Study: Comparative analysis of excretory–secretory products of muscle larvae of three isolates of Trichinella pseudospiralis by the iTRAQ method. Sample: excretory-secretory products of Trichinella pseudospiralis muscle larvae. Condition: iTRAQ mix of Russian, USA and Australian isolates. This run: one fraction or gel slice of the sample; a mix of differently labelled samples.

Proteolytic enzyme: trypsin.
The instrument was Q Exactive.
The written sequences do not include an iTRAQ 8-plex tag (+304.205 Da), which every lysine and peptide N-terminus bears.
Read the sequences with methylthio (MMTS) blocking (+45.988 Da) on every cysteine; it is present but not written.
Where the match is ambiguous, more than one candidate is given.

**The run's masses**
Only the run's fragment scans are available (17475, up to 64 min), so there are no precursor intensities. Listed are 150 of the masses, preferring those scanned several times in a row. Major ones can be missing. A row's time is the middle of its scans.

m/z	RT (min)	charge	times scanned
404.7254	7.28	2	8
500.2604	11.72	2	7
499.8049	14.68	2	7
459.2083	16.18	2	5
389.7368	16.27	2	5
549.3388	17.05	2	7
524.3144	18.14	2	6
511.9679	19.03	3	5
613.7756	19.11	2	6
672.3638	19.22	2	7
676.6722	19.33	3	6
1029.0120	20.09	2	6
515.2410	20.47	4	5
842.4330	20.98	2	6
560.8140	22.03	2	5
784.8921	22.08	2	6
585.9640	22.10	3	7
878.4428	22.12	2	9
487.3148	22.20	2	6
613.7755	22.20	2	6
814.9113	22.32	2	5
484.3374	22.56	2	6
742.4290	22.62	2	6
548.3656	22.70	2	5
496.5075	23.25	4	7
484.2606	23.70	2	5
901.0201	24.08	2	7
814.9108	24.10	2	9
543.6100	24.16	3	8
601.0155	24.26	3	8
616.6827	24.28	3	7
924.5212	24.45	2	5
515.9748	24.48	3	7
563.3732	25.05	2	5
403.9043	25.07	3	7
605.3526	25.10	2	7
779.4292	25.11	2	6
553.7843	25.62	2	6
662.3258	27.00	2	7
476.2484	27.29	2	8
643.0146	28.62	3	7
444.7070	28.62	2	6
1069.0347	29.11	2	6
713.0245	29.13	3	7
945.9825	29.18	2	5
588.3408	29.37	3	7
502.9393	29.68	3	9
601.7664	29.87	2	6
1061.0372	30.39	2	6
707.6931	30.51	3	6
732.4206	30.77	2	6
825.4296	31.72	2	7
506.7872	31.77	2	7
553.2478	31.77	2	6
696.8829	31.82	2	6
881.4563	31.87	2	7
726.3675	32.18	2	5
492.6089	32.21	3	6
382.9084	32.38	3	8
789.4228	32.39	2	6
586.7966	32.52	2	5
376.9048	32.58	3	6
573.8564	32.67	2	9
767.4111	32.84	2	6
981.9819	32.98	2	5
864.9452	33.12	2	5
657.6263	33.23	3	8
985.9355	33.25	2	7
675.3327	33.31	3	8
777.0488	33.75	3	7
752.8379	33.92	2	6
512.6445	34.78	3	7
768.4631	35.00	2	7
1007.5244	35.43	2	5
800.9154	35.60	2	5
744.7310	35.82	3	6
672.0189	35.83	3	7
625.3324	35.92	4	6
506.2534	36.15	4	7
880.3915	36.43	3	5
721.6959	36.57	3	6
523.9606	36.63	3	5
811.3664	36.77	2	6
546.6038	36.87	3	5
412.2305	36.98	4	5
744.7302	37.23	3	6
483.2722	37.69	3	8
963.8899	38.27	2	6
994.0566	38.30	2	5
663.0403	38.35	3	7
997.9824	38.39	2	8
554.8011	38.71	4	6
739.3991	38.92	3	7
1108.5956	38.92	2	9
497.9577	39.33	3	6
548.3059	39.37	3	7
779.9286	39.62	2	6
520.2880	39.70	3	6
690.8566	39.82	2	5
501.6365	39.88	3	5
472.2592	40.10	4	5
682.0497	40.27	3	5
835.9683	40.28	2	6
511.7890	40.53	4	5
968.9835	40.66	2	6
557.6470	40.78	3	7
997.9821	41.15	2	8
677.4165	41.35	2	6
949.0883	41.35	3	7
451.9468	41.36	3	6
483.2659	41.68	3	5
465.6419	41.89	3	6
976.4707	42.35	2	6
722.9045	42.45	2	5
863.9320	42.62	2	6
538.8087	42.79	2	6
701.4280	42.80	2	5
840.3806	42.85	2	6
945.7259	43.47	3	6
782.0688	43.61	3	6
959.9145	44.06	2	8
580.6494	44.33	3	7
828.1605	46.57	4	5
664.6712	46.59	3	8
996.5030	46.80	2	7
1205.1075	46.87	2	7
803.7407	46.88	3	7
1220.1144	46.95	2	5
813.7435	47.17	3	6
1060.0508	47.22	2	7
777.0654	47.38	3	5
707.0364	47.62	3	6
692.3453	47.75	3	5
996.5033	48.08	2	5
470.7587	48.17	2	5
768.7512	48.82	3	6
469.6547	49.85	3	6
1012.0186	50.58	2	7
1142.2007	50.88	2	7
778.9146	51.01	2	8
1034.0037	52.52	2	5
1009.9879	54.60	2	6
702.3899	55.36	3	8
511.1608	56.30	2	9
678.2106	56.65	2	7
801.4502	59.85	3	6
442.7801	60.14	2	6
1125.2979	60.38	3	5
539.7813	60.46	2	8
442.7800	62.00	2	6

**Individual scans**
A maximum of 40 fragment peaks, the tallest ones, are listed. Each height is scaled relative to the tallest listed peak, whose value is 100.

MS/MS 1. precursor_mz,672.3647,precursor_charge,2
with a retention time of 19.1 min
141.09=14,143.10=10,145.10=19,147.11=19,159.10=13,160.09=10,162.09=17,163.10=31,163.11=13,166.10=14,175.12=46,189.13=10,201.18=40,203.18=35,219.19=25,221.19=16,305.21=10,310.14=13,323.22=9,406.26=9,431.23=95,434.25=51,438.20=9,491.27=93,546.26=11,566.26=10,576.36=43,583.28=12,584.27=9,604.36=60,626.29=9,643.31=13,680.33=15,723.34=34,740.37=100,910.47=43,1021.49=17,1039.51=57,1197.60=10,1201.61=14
Possible identities:
1. EGIPPDQQR (confident, 99%)
Source protein: Polyubiquitin-C (Ubc, A0A0V1EWE3)
Marked peaks: {"740.37": "y(6)+", "431.23": "y(3)+", "491.27": "b(2)+", "604.36": "b(3)+", "434.25": "b(1)+", "175.12": "y(1)+", "910.47": "y(8)+", "576.36": "a(3)+", "723.34": "y(6)-NH3+", "643.31": "y(5)+", "310.14": "internal PPD", "546.26": "y(4)+", "566.26": "internal PPDQQ", "406.26": "a(1)+", "438.20": "internal PPDQ", "626.29": "y(5)-NH3+"}

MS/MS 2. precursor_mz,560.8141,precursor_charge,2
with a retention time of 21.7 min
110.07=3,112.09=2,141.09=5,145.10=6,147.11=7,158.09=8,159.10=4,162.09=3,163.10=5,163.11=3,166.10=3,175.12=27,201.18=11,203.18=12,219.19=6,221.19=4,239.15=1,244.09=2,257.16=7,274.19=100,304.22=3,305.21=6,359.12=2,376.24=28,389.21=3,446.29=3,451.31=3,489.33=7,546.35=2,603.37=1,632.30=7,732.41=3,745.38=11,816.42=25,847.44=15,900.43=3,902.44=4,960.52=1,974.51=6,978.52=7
Possible identities:
1. ALGGEDVR (confident, 99%)
Source protein: Alpha-2-HS-glycoprotein (AHSG, P12763, Bos taurus), a common contaminant
Marked peaks: {"274.19": "y(2)+", "376.24": "b(1)+", "175.12": "y(1)+", "847.44": "b(6)+", "745.38": "y(7)+", "158.09": "y(1)-NH3+", "632.30": "y(6)+", "257.16": "y(2)-NH3+", "489.33": "b(2)+", "732.41": "b(5)+", "389.21": "y(3)+", "359.12": "internal GGED", "112.09": "imm(R-NH3)", "546.35": "b(3)+", "244.09": "internal GGE", "603.37": "b(4)+"}

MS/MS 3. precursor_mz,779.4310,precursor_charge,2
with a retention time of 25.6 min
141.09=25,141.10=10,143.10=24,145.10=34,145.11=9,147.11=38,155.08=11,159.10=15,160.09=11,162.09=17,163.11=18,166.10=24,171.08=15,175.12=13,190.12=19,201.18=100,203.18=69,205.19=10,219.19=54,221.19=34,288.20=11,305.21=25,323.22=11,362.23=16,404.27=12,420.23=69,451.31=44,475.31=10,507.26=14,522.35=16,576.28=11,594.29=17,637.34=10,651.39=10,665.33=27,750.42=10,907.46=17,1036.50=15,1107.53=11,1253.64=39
Possible identities:
1. DSSALEEAK (confident, 99%)
Source protein: BAR domain-containing protein (T4E_8751, A0A0V0XQR3)
Marked peaks: {"420.23": "b(1)+", "451.31": "y(1)+", "665.33": "b(4)+", "305.21": "intact tag", "907.46": "b(6)+", "594.29": "b(3)+", "522.35": "y(2)+", "1036.50": "b(7)+", "507.26": "b(2)+", "576.28": "b(3)-H2O+", "1107.53": "b(8)+", "637.34": "a(4)+", "651.39": "y(3)+"}

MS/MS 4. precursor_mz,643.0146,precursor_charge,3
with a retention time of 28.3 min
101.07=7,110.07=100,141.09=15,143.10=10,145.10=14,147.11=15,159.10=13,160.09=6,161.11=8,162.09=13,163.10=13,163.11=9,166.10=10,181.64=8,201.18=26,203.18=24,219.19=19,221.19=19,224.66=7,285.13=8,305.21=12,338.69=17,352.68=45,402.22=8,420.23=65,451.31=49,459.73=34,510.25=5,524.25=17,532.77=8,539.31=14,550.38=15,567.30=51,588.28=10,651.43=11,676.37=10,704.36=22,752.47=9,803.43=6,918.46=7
Possible identities:
1. DFHVDEQTTVK (confident, 99%)
Source protein: Alpha-1-antiproteinase (SERPINA1, P34955, Bos taurus), a common contaminant
Marked peaks: {"110.07": "imm(H)", "420.23": "b(1)+", "567.30": "b(2)+", "451.31": "y(1)+", "352.68": "b(3)++", "459.73": "b(5)++", "704.36": "b(3)+", "524.25": "b(6)++", "550.38": "y(2)+", "539.31": "a(2)+", "305.21": "intact tag", "651.43": "y(3)+", "676.37": "a(3)+", "588.28": "b(7)++", "752.47": "y(4)+", "285.13": "internal FH", "402.22": "b(4)++", "101.07": "imm(Q)", "918.46": "b(5)+", "803.43": "b(4)+"}

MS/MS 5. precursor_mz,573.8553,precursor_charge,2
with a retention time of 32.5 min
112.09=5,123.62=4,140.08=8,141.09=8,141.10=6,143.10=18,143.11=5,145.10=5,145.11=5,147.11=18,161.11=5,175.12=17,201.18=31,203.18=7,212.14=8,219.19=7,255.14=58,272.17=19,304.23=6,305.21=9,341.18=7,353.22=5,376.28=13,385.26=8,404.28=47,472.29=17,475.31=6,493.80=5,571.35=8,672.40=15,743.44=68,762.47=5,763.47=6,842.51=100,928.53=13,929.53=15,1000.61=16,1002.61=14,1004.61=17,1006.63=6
Possible identities:
1. VATVSLPR (fairly confident, 90%)
Source protein: Trypsin (P00761, Sus scrofa), a common contaminant
Marked peaks: {"743.44": "y(7)+", "255.14": "y(2)-NH3+", "404.28": "b(1)+", "272.17": "y(2)+", "175.12": "y(1)+", "472.29": "y(4)+", "672.40": "y(6)+", "376.28": "a(1)+", "305.21": "intact tag", "571.35": "y(5)+", "385.26": "y(3)+", "475.31": "b(2)+", "762.47": "b(5)+", "112.09": "imm(R-NH3)"}

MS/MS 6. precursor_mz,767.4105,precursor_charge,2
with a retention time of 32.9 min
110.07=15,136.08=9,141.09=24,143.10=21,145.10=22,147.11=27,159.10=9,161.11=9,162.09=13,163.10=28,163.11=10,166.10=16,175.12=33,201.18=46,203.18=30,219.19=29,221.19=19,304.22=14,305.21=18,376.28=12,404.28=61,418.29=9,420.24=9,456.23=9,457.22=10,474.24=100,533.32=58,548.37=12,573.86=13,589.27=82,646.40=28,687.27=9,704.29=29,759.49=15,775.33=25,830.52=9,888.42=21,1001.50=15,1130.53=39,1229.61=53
Possible identities:
1. VEIIAN(+0.98)DQGNR (confident, 99%)
Source protein: Malate dehydrogenase, mitochondrial (HSP70, A0A0V1EXT1)
Marked peaks: {"474.24": "y(4)+", "589.27": "y(5)+", "404.28": "b(1)+", "533.32": "b(2)+", "1130.53": "y(10)+", "175.12": "y(1)+", "704.29": "y(6)+", "646.40": "b(3)+", "775.33": "y(7)+", "888.42": "y(8)+", "305.21": "intact tag", "1001.50": "y(9)+", "759.49": "b(4)+", "376.28": "a(1)+", "457.22": "y(4)-NH3+", "456.23": "y(4)-H2O+", "687.27": "y(6)-NH3+", "830.52": "b(5)+"}

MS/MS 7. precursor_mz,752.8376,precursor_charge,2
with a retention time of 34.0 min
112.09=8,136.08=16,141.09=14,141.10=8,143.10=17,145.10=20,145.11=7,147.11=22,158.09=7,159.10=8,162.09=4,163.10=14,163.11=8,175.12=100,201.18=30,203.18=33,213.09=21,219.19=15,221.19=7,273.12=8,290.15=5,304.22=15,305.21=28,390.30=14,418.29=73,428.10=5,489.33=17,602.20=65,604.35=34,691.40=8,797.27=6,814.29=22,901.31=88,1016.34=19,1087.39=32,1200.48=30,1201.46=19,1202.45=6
Possible identities:
1. IAN(+0.98)SPDYCDR (confident, 99%)
Source protein: Uncharacterized protein (T4D_4621, A0A0V1G6F4)
Marked peaks: {"175.12": "y(1)+", "901.31": "y(7)+", "418.29": "b(1)+", "602.20": "y(4)+", "604.35": "b(3)+", "1087.39": "y(9)+", "814.29": "y(6)+", "213.09": "internal PD", "1016.34": "y(8)+", "489.33": "b(2)+", "136.08": "imm(Y)", "390.30": "a(1)+", "273.12": "y(2)-NH3+", "112.09": "imm(R-NH3)", "691.40": "b(4)+", "158.09": "y(1)-NH3+", "797.27": "y(6)-NH3+", "290.15": "y(2)+", "428.10": "internal DYC"}

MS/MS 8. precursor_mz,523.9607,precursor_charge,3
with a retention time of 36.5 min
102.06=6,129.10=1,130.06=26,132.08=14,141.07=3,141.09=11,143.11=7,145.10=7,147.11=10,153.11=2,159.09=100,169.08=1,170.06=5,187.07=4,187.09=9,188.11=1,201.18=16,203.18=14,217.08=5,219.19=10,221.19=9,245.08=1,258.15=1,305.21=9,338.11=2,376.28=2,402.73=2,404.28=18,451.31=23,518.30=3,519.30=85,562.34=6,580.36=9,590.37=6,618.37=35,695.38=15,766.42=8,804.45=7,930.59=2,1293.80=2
Possible identities:
1. VDVWADEK (confident, 99%)
Source protein: Transmembrane protease serine 9 (Tmprss9, A0A0V0Y9R9)
Marked peaks: {"159.09": "imm(W)", "519.30": "b(2)+", "618.37": "b(3)+", "451.31": "y(1)+", "404.28": "b(1)+", "695.38": "y(3)+", "580.36": "y(2)+", "305.21": "intact tag", "766.42": "y(4)+", "804.45": "b(4)+", "590.37": "a(3)+", "102.06": "imm(E)", "562.34": "y(2)-H2O+", "217.08": "internal DE-CO", "187.07": "internal AD", "376.28": "a(1)+", "245.08": "internal DE"}

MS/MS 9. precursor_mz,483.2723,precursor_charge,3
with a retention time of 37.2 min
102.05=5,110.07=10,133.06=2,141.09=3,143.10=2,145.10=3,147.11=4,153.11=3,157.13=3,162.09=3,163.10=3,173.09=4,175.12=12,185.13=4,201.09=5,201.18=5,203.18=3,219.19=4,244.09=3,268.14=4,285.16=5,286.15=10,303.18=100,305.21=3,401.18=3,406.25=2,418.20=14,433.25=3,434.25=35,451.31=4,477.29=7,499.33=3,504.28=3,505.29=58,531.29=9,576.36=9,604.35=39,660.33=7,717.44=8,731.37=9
Possible identities:
1. EAVIAELDQR (confident, 99%)
Source protein: Uncharacterized protein (T4B_3, A0A0V1H1P3)
Marked peaks: {"303.18": "y(2)+", "505.29": "b(2)+", "604.35": "b(3)+", "434.25": "b(1)+", "418.20": "y(3)+", "175.12": "y(1)+", "286.15": "y(2)-NH3+", "731.37": "y(6)+", "531.29": "y(4)+", "576.36": "a(3)+", "717.44": "b(4)+", "477.29": "a(2)+", "660.33": "y(5)+", "285.16": "y(2)-H2O+", "102.05": "imm(E)", "201.09": "internal AE", "173.09": "internal AE-CO", "185.13": "internal IA", "401.18": "y(3)-NH3+", "157.13": "internal IA-CO", "244.09": "internal DQ", "305.21": "intact tag", "406.25": "a(1)+"}

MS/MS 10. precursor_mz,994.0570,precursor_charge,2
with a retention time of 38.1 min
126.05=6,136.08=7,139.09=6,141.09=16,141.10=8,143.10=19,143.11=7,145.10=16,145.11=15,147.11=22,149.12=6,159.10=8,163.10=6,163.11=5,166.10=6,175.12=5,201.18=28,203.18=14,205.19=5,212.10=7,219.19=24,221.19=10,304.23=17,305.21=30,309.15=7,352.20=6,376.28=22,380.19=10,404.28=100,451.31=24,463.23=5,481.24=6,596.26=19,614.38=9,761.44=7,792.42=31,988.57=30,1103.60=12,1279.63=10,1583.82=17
Possible identities:
1. VPPNATN(+0.98)GGLFYK (confident, 98%)
Source protein: Myoglobin (GLBB, A0A0V1HP80)
Marked peaks: {"404.28": "b(1)+", "792.42": "y(12)++", "305.21": "intact tag", "988.57": "y(6)+", "451.31": "y(1)+", "376.28": "a(1)+", "596.26": "internal PPNATN(+0.98)", "1583.82": "y(12)+", "1103.60": "y(7)+", "380.19": "internal PPNA", "614.38": "y(2)+", "761.44": "y(3)+", "309.15": "internal PPN", "136.08": "imm(Y)", "212.10": "internal PN", "481.24": "internal PPNAT"}

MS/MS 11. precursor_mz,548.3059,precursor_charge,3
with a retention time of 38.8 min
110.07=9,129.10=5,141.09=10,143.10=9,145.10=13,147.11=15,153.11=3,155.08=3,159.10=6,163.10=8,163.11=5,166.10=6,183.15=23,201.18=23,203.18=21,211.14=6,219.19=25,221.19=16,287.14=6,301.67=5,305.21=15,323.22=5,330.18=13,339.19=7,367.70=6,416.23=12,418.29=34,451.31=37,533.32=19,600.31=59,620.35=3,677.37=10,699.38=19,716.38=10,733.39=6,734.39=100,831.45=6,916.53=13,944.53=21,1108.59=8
Possible identities:
1. IDSGGPLVCK (confident, 99%)
Source protein: Serine protease 30 (Tmprss15, A0A0V1F0K8)
Marked peaks: {"734.39": "b(5)+", "600.31": "y(2)+", "451.31": "y(1)+", "418.29": "b(1)+", "183.15": "internal PL-CO", "944.53": "b(7)+", "533.32": "b(2)+", "699.38": "y(3)+", "305.21": "intact tag", "916.53": "a(7)+", "716.38": "b(5)-H2O+", "677.37": "b(4)+", "211.14": "internal PL", "831.45": "b(6)+", "620.35": "b(3)+", "155.08": "internal GP"}

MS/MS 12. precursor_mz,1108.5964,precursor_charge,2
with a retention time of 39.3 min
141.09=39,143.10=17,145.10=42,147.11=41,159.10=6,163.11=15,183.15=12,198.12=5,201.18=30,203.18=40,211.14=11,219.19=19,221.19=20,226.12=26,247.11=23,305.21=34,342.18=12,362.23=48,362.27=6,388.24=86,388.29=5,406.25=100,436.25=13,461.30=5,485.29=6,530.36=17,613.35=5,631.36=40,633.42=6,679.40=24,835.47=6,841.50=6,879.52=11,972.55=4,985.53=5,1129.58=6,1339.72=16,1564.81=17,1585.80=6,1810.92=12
Possible identities:
1. TPQPIMYSDTVKPM (confident, 99%)
Source protein: Peptidase S1 domain-containing protein (T4E_3930, A0A0V0YLJ7)
Marked peaks: {"406.25": "b(1)+", "631.36": "b(3)+", "679.40": "y(3)+", "247.11": "y(2)+", "436.25": "internal PQPI", "342.18": "internal PIM", "1810.92": "y(13)+", "879.52": "y(5)+", "485.29": "b(2)-H2O+", "1585.80": "y(11)+", "633.42": "internal TVK", "841.50": "b(5)+", "613.35": "b(3)-H2O+", "985.53": "b(12)++", "972.55": "b(6)+"}

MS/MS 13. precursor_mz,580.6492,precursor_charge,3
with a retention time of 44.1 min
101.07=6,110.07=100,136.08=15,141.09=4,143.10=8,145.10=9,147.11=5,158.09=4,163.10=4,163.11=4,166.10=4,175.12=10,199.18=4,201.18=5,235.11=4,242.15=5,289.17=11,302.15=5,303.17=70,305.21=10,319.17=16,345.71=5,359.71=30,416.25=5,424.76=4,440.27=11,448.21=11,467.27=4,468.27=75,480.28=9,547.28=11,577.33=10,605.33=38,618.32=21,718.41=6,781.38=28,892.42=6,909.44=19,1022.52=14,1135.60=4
Possible identities:
1. YHLLQYAVEGSR (confident, 99%)
Source protein: Uncharacterized protein (T4B_3451, A0A0V1IHH8)
Marked peaks: {"110.07": "imm(H)", "468.27": "b(1)+", "303.17": "b(2)++", "605.33": "b(2)+", "359.71": "b(3)++", "781.38": "y(7)+", "618.32": "y(6)+", "909.44": "y(8)+", "319.17": "y(3)+", "136.08": "imm(Y)", "1022.52": "y(9)+", "547.28": "y(5)+", "440.27": "a(1)+", "448.21": "y(4)+", "577.33": "a(2)+", "175.12": "y(1)+", "480.28": "b(5)++", "101.07": "imm(Q)", "718.41": "b(3)+", "892.42": "y(8)-NH3+", "302.15": "y(3)-NH3+", "416.25": "b(4)++", "242.15": "internal LQ", "158.09": "y(1)-NH3+", "1135.60": "y(10)+", "235.11": "internal YA"}

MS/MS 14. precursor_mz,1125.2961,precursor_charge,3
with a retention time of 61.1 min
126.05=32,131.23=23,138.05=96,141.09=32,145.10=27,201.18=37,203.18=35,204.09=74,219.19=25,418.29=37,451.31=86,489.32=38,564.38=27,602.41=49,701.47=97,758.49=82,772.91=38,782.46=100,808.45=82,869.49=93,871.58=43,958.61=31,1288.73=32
Possible identities:
1. LALVGISSENQQAASVASFTLLSPYAK (fairly confident, 90%)
Source protein: Protein HIRA (HIRA, A0A0V1F627)
Marked peaks: {"782.46": "y(4)+", "701.47": "b(4)+", "869.49": "y(5)+", "451.31": "y(1)+", "758.49": "b(5)+", "602.41": "b(3)+", "871.58": "b(6)+", "489.32": "b(2)+", "418.29": "b(1)+", "1288.73": "b(10)+", "958.61": "b(7)+"}

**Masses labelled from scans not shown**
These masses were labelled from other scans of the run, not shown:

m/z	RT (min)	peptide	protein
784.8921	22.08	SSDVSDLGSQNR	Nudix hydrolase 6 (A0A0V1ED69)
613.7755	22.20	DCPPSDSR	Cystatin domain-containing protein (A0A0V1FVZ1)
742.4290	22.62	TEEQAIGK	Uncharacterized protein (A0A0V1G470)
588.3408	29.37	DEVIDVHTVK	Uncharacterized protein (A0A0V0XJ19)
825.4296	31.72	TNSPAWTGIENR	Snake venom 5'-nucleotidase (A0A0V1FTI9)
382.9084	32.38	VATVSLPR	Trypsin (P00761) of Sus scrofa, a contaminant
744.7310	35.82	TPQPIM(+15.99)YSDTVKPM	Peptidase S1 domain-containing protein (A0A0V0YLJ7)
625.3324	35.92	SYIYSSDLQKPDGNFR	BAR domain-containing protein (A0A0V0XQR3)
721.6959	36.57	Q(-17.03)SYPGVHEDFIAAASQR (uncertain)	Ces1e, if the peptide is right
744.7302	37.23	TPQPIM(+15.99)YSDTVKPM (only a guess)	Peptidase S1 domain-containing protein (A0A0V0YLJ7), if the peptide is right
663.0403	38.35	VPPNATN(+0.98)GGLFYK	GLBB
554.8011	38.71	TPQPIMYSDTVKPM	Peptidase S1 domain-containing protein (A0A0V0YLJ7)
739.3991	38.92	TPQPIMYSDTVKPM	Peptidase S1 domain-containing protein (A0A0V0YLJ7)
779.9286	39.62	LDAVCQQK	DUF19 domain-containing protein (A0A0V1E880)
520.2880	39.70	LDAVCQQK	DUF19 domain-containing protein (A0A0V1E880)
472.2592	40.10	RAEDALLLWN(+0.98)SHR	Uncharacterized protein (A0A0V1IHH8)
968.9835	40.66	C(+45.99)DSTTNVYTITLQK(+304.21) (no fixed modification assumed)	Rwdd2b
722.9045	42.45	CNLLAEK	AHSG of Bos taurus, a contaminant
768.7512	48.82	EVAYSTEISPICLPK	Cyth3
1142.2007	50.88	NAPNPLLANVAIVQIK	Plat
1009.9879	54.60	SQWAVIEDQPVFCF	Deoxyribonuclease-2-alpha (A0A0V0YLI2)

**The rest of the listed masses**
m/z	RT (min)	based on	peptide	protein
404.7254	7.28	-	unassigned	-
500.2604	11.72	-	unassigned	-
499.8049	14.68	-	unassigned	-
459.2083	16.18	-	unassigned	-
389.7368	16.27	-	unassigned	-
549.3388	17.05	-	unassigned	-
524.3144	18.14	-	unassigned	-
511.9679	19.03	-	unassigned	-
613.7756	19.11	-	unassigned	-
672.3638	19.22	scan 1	EGIPPDQQR	Ubc
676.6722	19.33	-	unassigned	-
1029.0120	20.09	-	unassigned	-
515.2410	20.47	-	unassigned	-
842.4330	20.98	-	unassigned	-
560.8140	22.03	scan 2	ALGGEDVR	AHSG of Bos taurus, a contaminant
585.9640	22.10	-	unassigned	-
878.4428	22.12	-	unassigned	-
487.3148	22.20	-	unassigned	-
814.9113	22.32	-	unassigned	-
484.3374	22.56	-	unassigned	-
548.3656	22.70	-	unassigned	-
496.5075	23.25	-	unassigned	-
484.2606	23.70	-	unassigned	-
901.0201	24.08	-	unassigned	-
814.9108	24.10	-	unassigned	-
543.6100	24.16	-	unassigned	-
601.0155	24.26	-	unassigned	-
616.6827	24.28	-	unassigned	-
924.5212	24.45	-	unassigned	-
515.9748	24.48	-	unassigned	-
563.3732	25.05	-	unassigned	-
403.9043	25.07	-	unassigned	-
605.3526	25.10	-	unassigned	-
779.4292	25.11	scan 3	DSSALEEAK	BAR domain-containing protein (A0A0V0XQR3)
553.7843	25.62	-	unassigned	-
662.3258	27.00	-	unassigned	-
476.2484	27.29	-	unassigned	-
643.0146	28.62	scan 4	DFHVDEQTTVK	SERPINA1 of Bos taurus, a contaminant
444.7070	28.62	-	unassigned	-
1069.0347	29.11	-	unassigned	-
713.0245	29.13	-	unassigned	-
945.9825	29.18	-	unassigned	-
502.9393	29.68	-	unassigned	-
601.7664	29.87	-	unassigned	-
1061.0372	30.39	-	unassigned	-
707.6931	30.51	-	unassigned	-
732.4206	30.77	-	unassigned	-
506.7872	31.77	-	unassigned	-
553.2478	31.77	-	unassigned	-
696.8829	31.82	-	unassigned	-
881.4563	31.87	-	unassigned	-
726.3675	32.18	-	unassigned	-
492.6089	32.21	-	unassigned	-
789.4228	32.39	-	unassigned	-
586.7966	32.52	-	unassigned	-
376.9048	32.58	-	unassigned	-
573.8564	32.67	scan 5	VATVSLPR	Trypsin (P00761) of Sus scrofa, a contaminant
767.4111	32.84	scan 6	VEIIAN(+0.98)DQGNR	HSP70
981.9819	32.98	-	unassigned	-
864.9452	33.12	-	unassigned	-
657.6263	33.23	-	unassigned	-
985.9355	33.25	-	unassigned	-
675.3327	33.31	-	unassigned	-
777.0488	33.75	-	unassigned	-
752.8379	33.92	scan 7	IAN(+0.98)SPDYCDR	Uncharacterized protein (A0A0V1G6F4)
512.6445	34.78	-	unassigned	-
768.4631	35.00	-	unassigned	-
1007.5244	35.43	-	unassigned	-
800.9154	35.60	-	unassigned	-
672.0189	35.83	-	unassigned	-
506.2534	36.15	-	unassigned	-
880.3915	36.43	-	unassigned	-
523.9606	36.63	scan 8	VDVWADEK	Tmprss9
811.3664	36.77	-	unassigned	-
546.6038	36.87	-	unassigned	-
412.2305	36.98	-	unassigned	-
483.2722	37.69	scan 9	EAVIAELDQR	Uncharacterized protein (A0A0V1H1P3)
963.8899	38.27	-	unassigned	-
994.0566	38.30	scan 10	VPPNATN(+0.98)GGLFYK	GLBB
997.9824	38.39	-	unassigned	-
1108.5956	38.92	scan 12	TPQPIMYSDTVKPM	Peptidase S1 domain-containing protein (A0A0V0YLJ7)
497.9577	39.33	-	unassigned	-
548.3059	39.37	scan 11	IDSGGPLVCK	Tmprss15
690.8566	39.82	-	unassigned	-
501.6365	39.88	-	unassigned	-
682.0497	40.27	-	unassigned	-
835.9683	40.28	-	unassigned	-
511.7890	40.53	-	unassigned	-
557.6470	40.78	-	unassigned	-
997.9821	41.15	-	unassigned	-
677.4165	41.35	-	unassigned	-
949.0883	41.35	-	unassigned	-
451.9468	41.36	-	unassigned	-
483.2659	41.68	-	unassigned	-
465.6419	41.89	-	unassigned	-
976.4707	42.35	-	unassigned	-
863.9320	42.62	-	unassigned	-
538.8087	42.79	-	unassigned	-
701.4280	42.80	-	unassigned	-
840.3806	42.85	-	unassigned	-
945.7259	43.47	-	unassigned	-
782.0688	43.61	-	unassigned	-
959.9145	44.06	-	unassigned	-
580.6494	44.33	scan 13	YHLLQYAVEGSR	Uncharacterized protein (A0A0V1IHH8)
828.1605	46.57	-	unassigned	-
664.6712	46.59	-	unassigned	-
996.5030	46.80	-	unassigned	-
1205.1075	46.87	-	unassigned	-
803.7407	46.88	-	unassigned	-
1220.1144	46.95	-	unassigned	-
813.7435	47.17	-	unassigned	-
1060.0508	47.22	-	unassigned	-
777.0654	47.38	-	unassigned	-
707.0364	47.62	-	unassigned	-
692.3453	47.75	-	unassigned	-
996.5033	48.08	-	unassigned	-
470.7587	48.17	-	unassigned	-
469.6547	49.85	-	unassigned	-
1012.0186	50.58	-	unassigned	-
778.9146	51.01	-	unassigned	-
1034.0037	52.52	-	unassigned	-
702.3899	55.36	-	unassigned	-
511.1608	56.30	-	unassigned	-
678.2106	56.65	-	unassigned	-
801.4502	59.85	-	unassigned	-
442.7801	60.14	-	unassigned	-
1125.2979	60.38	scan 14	LALVGISSENQQAASVASFTLLSPYAK	HIRA
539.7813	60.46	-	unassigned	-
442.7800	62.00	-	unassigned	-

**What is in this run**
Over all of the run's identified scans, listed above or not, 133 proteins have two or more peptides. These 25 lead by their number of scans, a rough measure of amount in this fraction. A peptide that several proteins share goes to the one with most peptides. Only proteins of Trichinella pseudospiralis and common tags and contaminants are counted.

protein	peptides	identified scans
Snake venom 5'-nucleotidase (T4D_16498, A0A0V1FTI9)	26	259
Uncharacterized protein (T4D_9123, A0A0V1G001)	19	223
BAR domain-containing protein (T4E_8751, A0A0V0XQR3)	16	151
Nudix hydrolase 6 (T4A_12454, A0A0V1ED69)	17	121
Tissue-type plasminogen activator (Plat, A0A0V1JRY1)	11	85
Protein HIRA (HIRA, A0A0V1F627)	8	83
Uncharacterized protein (T4E_4996, A0A0V0XJ19)	19	82
Uncharacterized protein (T4B_3451, A0A0V1IHH8)	14	71
ADP-ribose pyrophosphatase, mitochondrial (NUDT9, A0A0V1ID06)	8	70
Peptidase S1 domain-containing protein (T4E_3930, A0A0V0YLJ7)	11	65
Deoxyribonuclease-2-alpha (T4E_8358, A0A0V0YLI2)	21	62
Albumin (ALB, P02769, Bos taurus), a common contaminant	18	60
ADP-ribose pyrophosphatase, mitochondrial (NUDT9, A0A0V1FPS7)	17	52
Transmembrane protease serine 9 (Tmprss9, A0A0V0Y9R9)	19	49
Uncharacterized protein (T4A_9511, A0A0V1FH70)	15	48
Apple domain-containing protein (T4A_3566, A0A0V1EVU6)	3	48
Serine protease 30 (Tmprss15, A0A0V1F0K8)	11	47
Protein piccolo (Pclo, A0A0V1JVA6)	12	40
Chymotrypsin-like elastase family member 1 (CELA1, A0A0V1KF50)	16	34
Carboxylesterase 1E (Ces1e, A0A0V1EVD8)	8	27
Alpha-1-antiproteinase (SERPINA1, P34955, Bos taurus), a common contaminant	6	27
Trypsin (P00761, Sus scrofa), a common contaminant	4	27
GLIPR1-like protein 1 (GLIPR1L1, A0A0V1FPM9)	14	25
Actin-5C (Act5C, A0A0V0XJI8)	8	25
Alpha-2-HS-glycoprotein (AHSG, P12763, Bos taurus), a common contaminant	7	25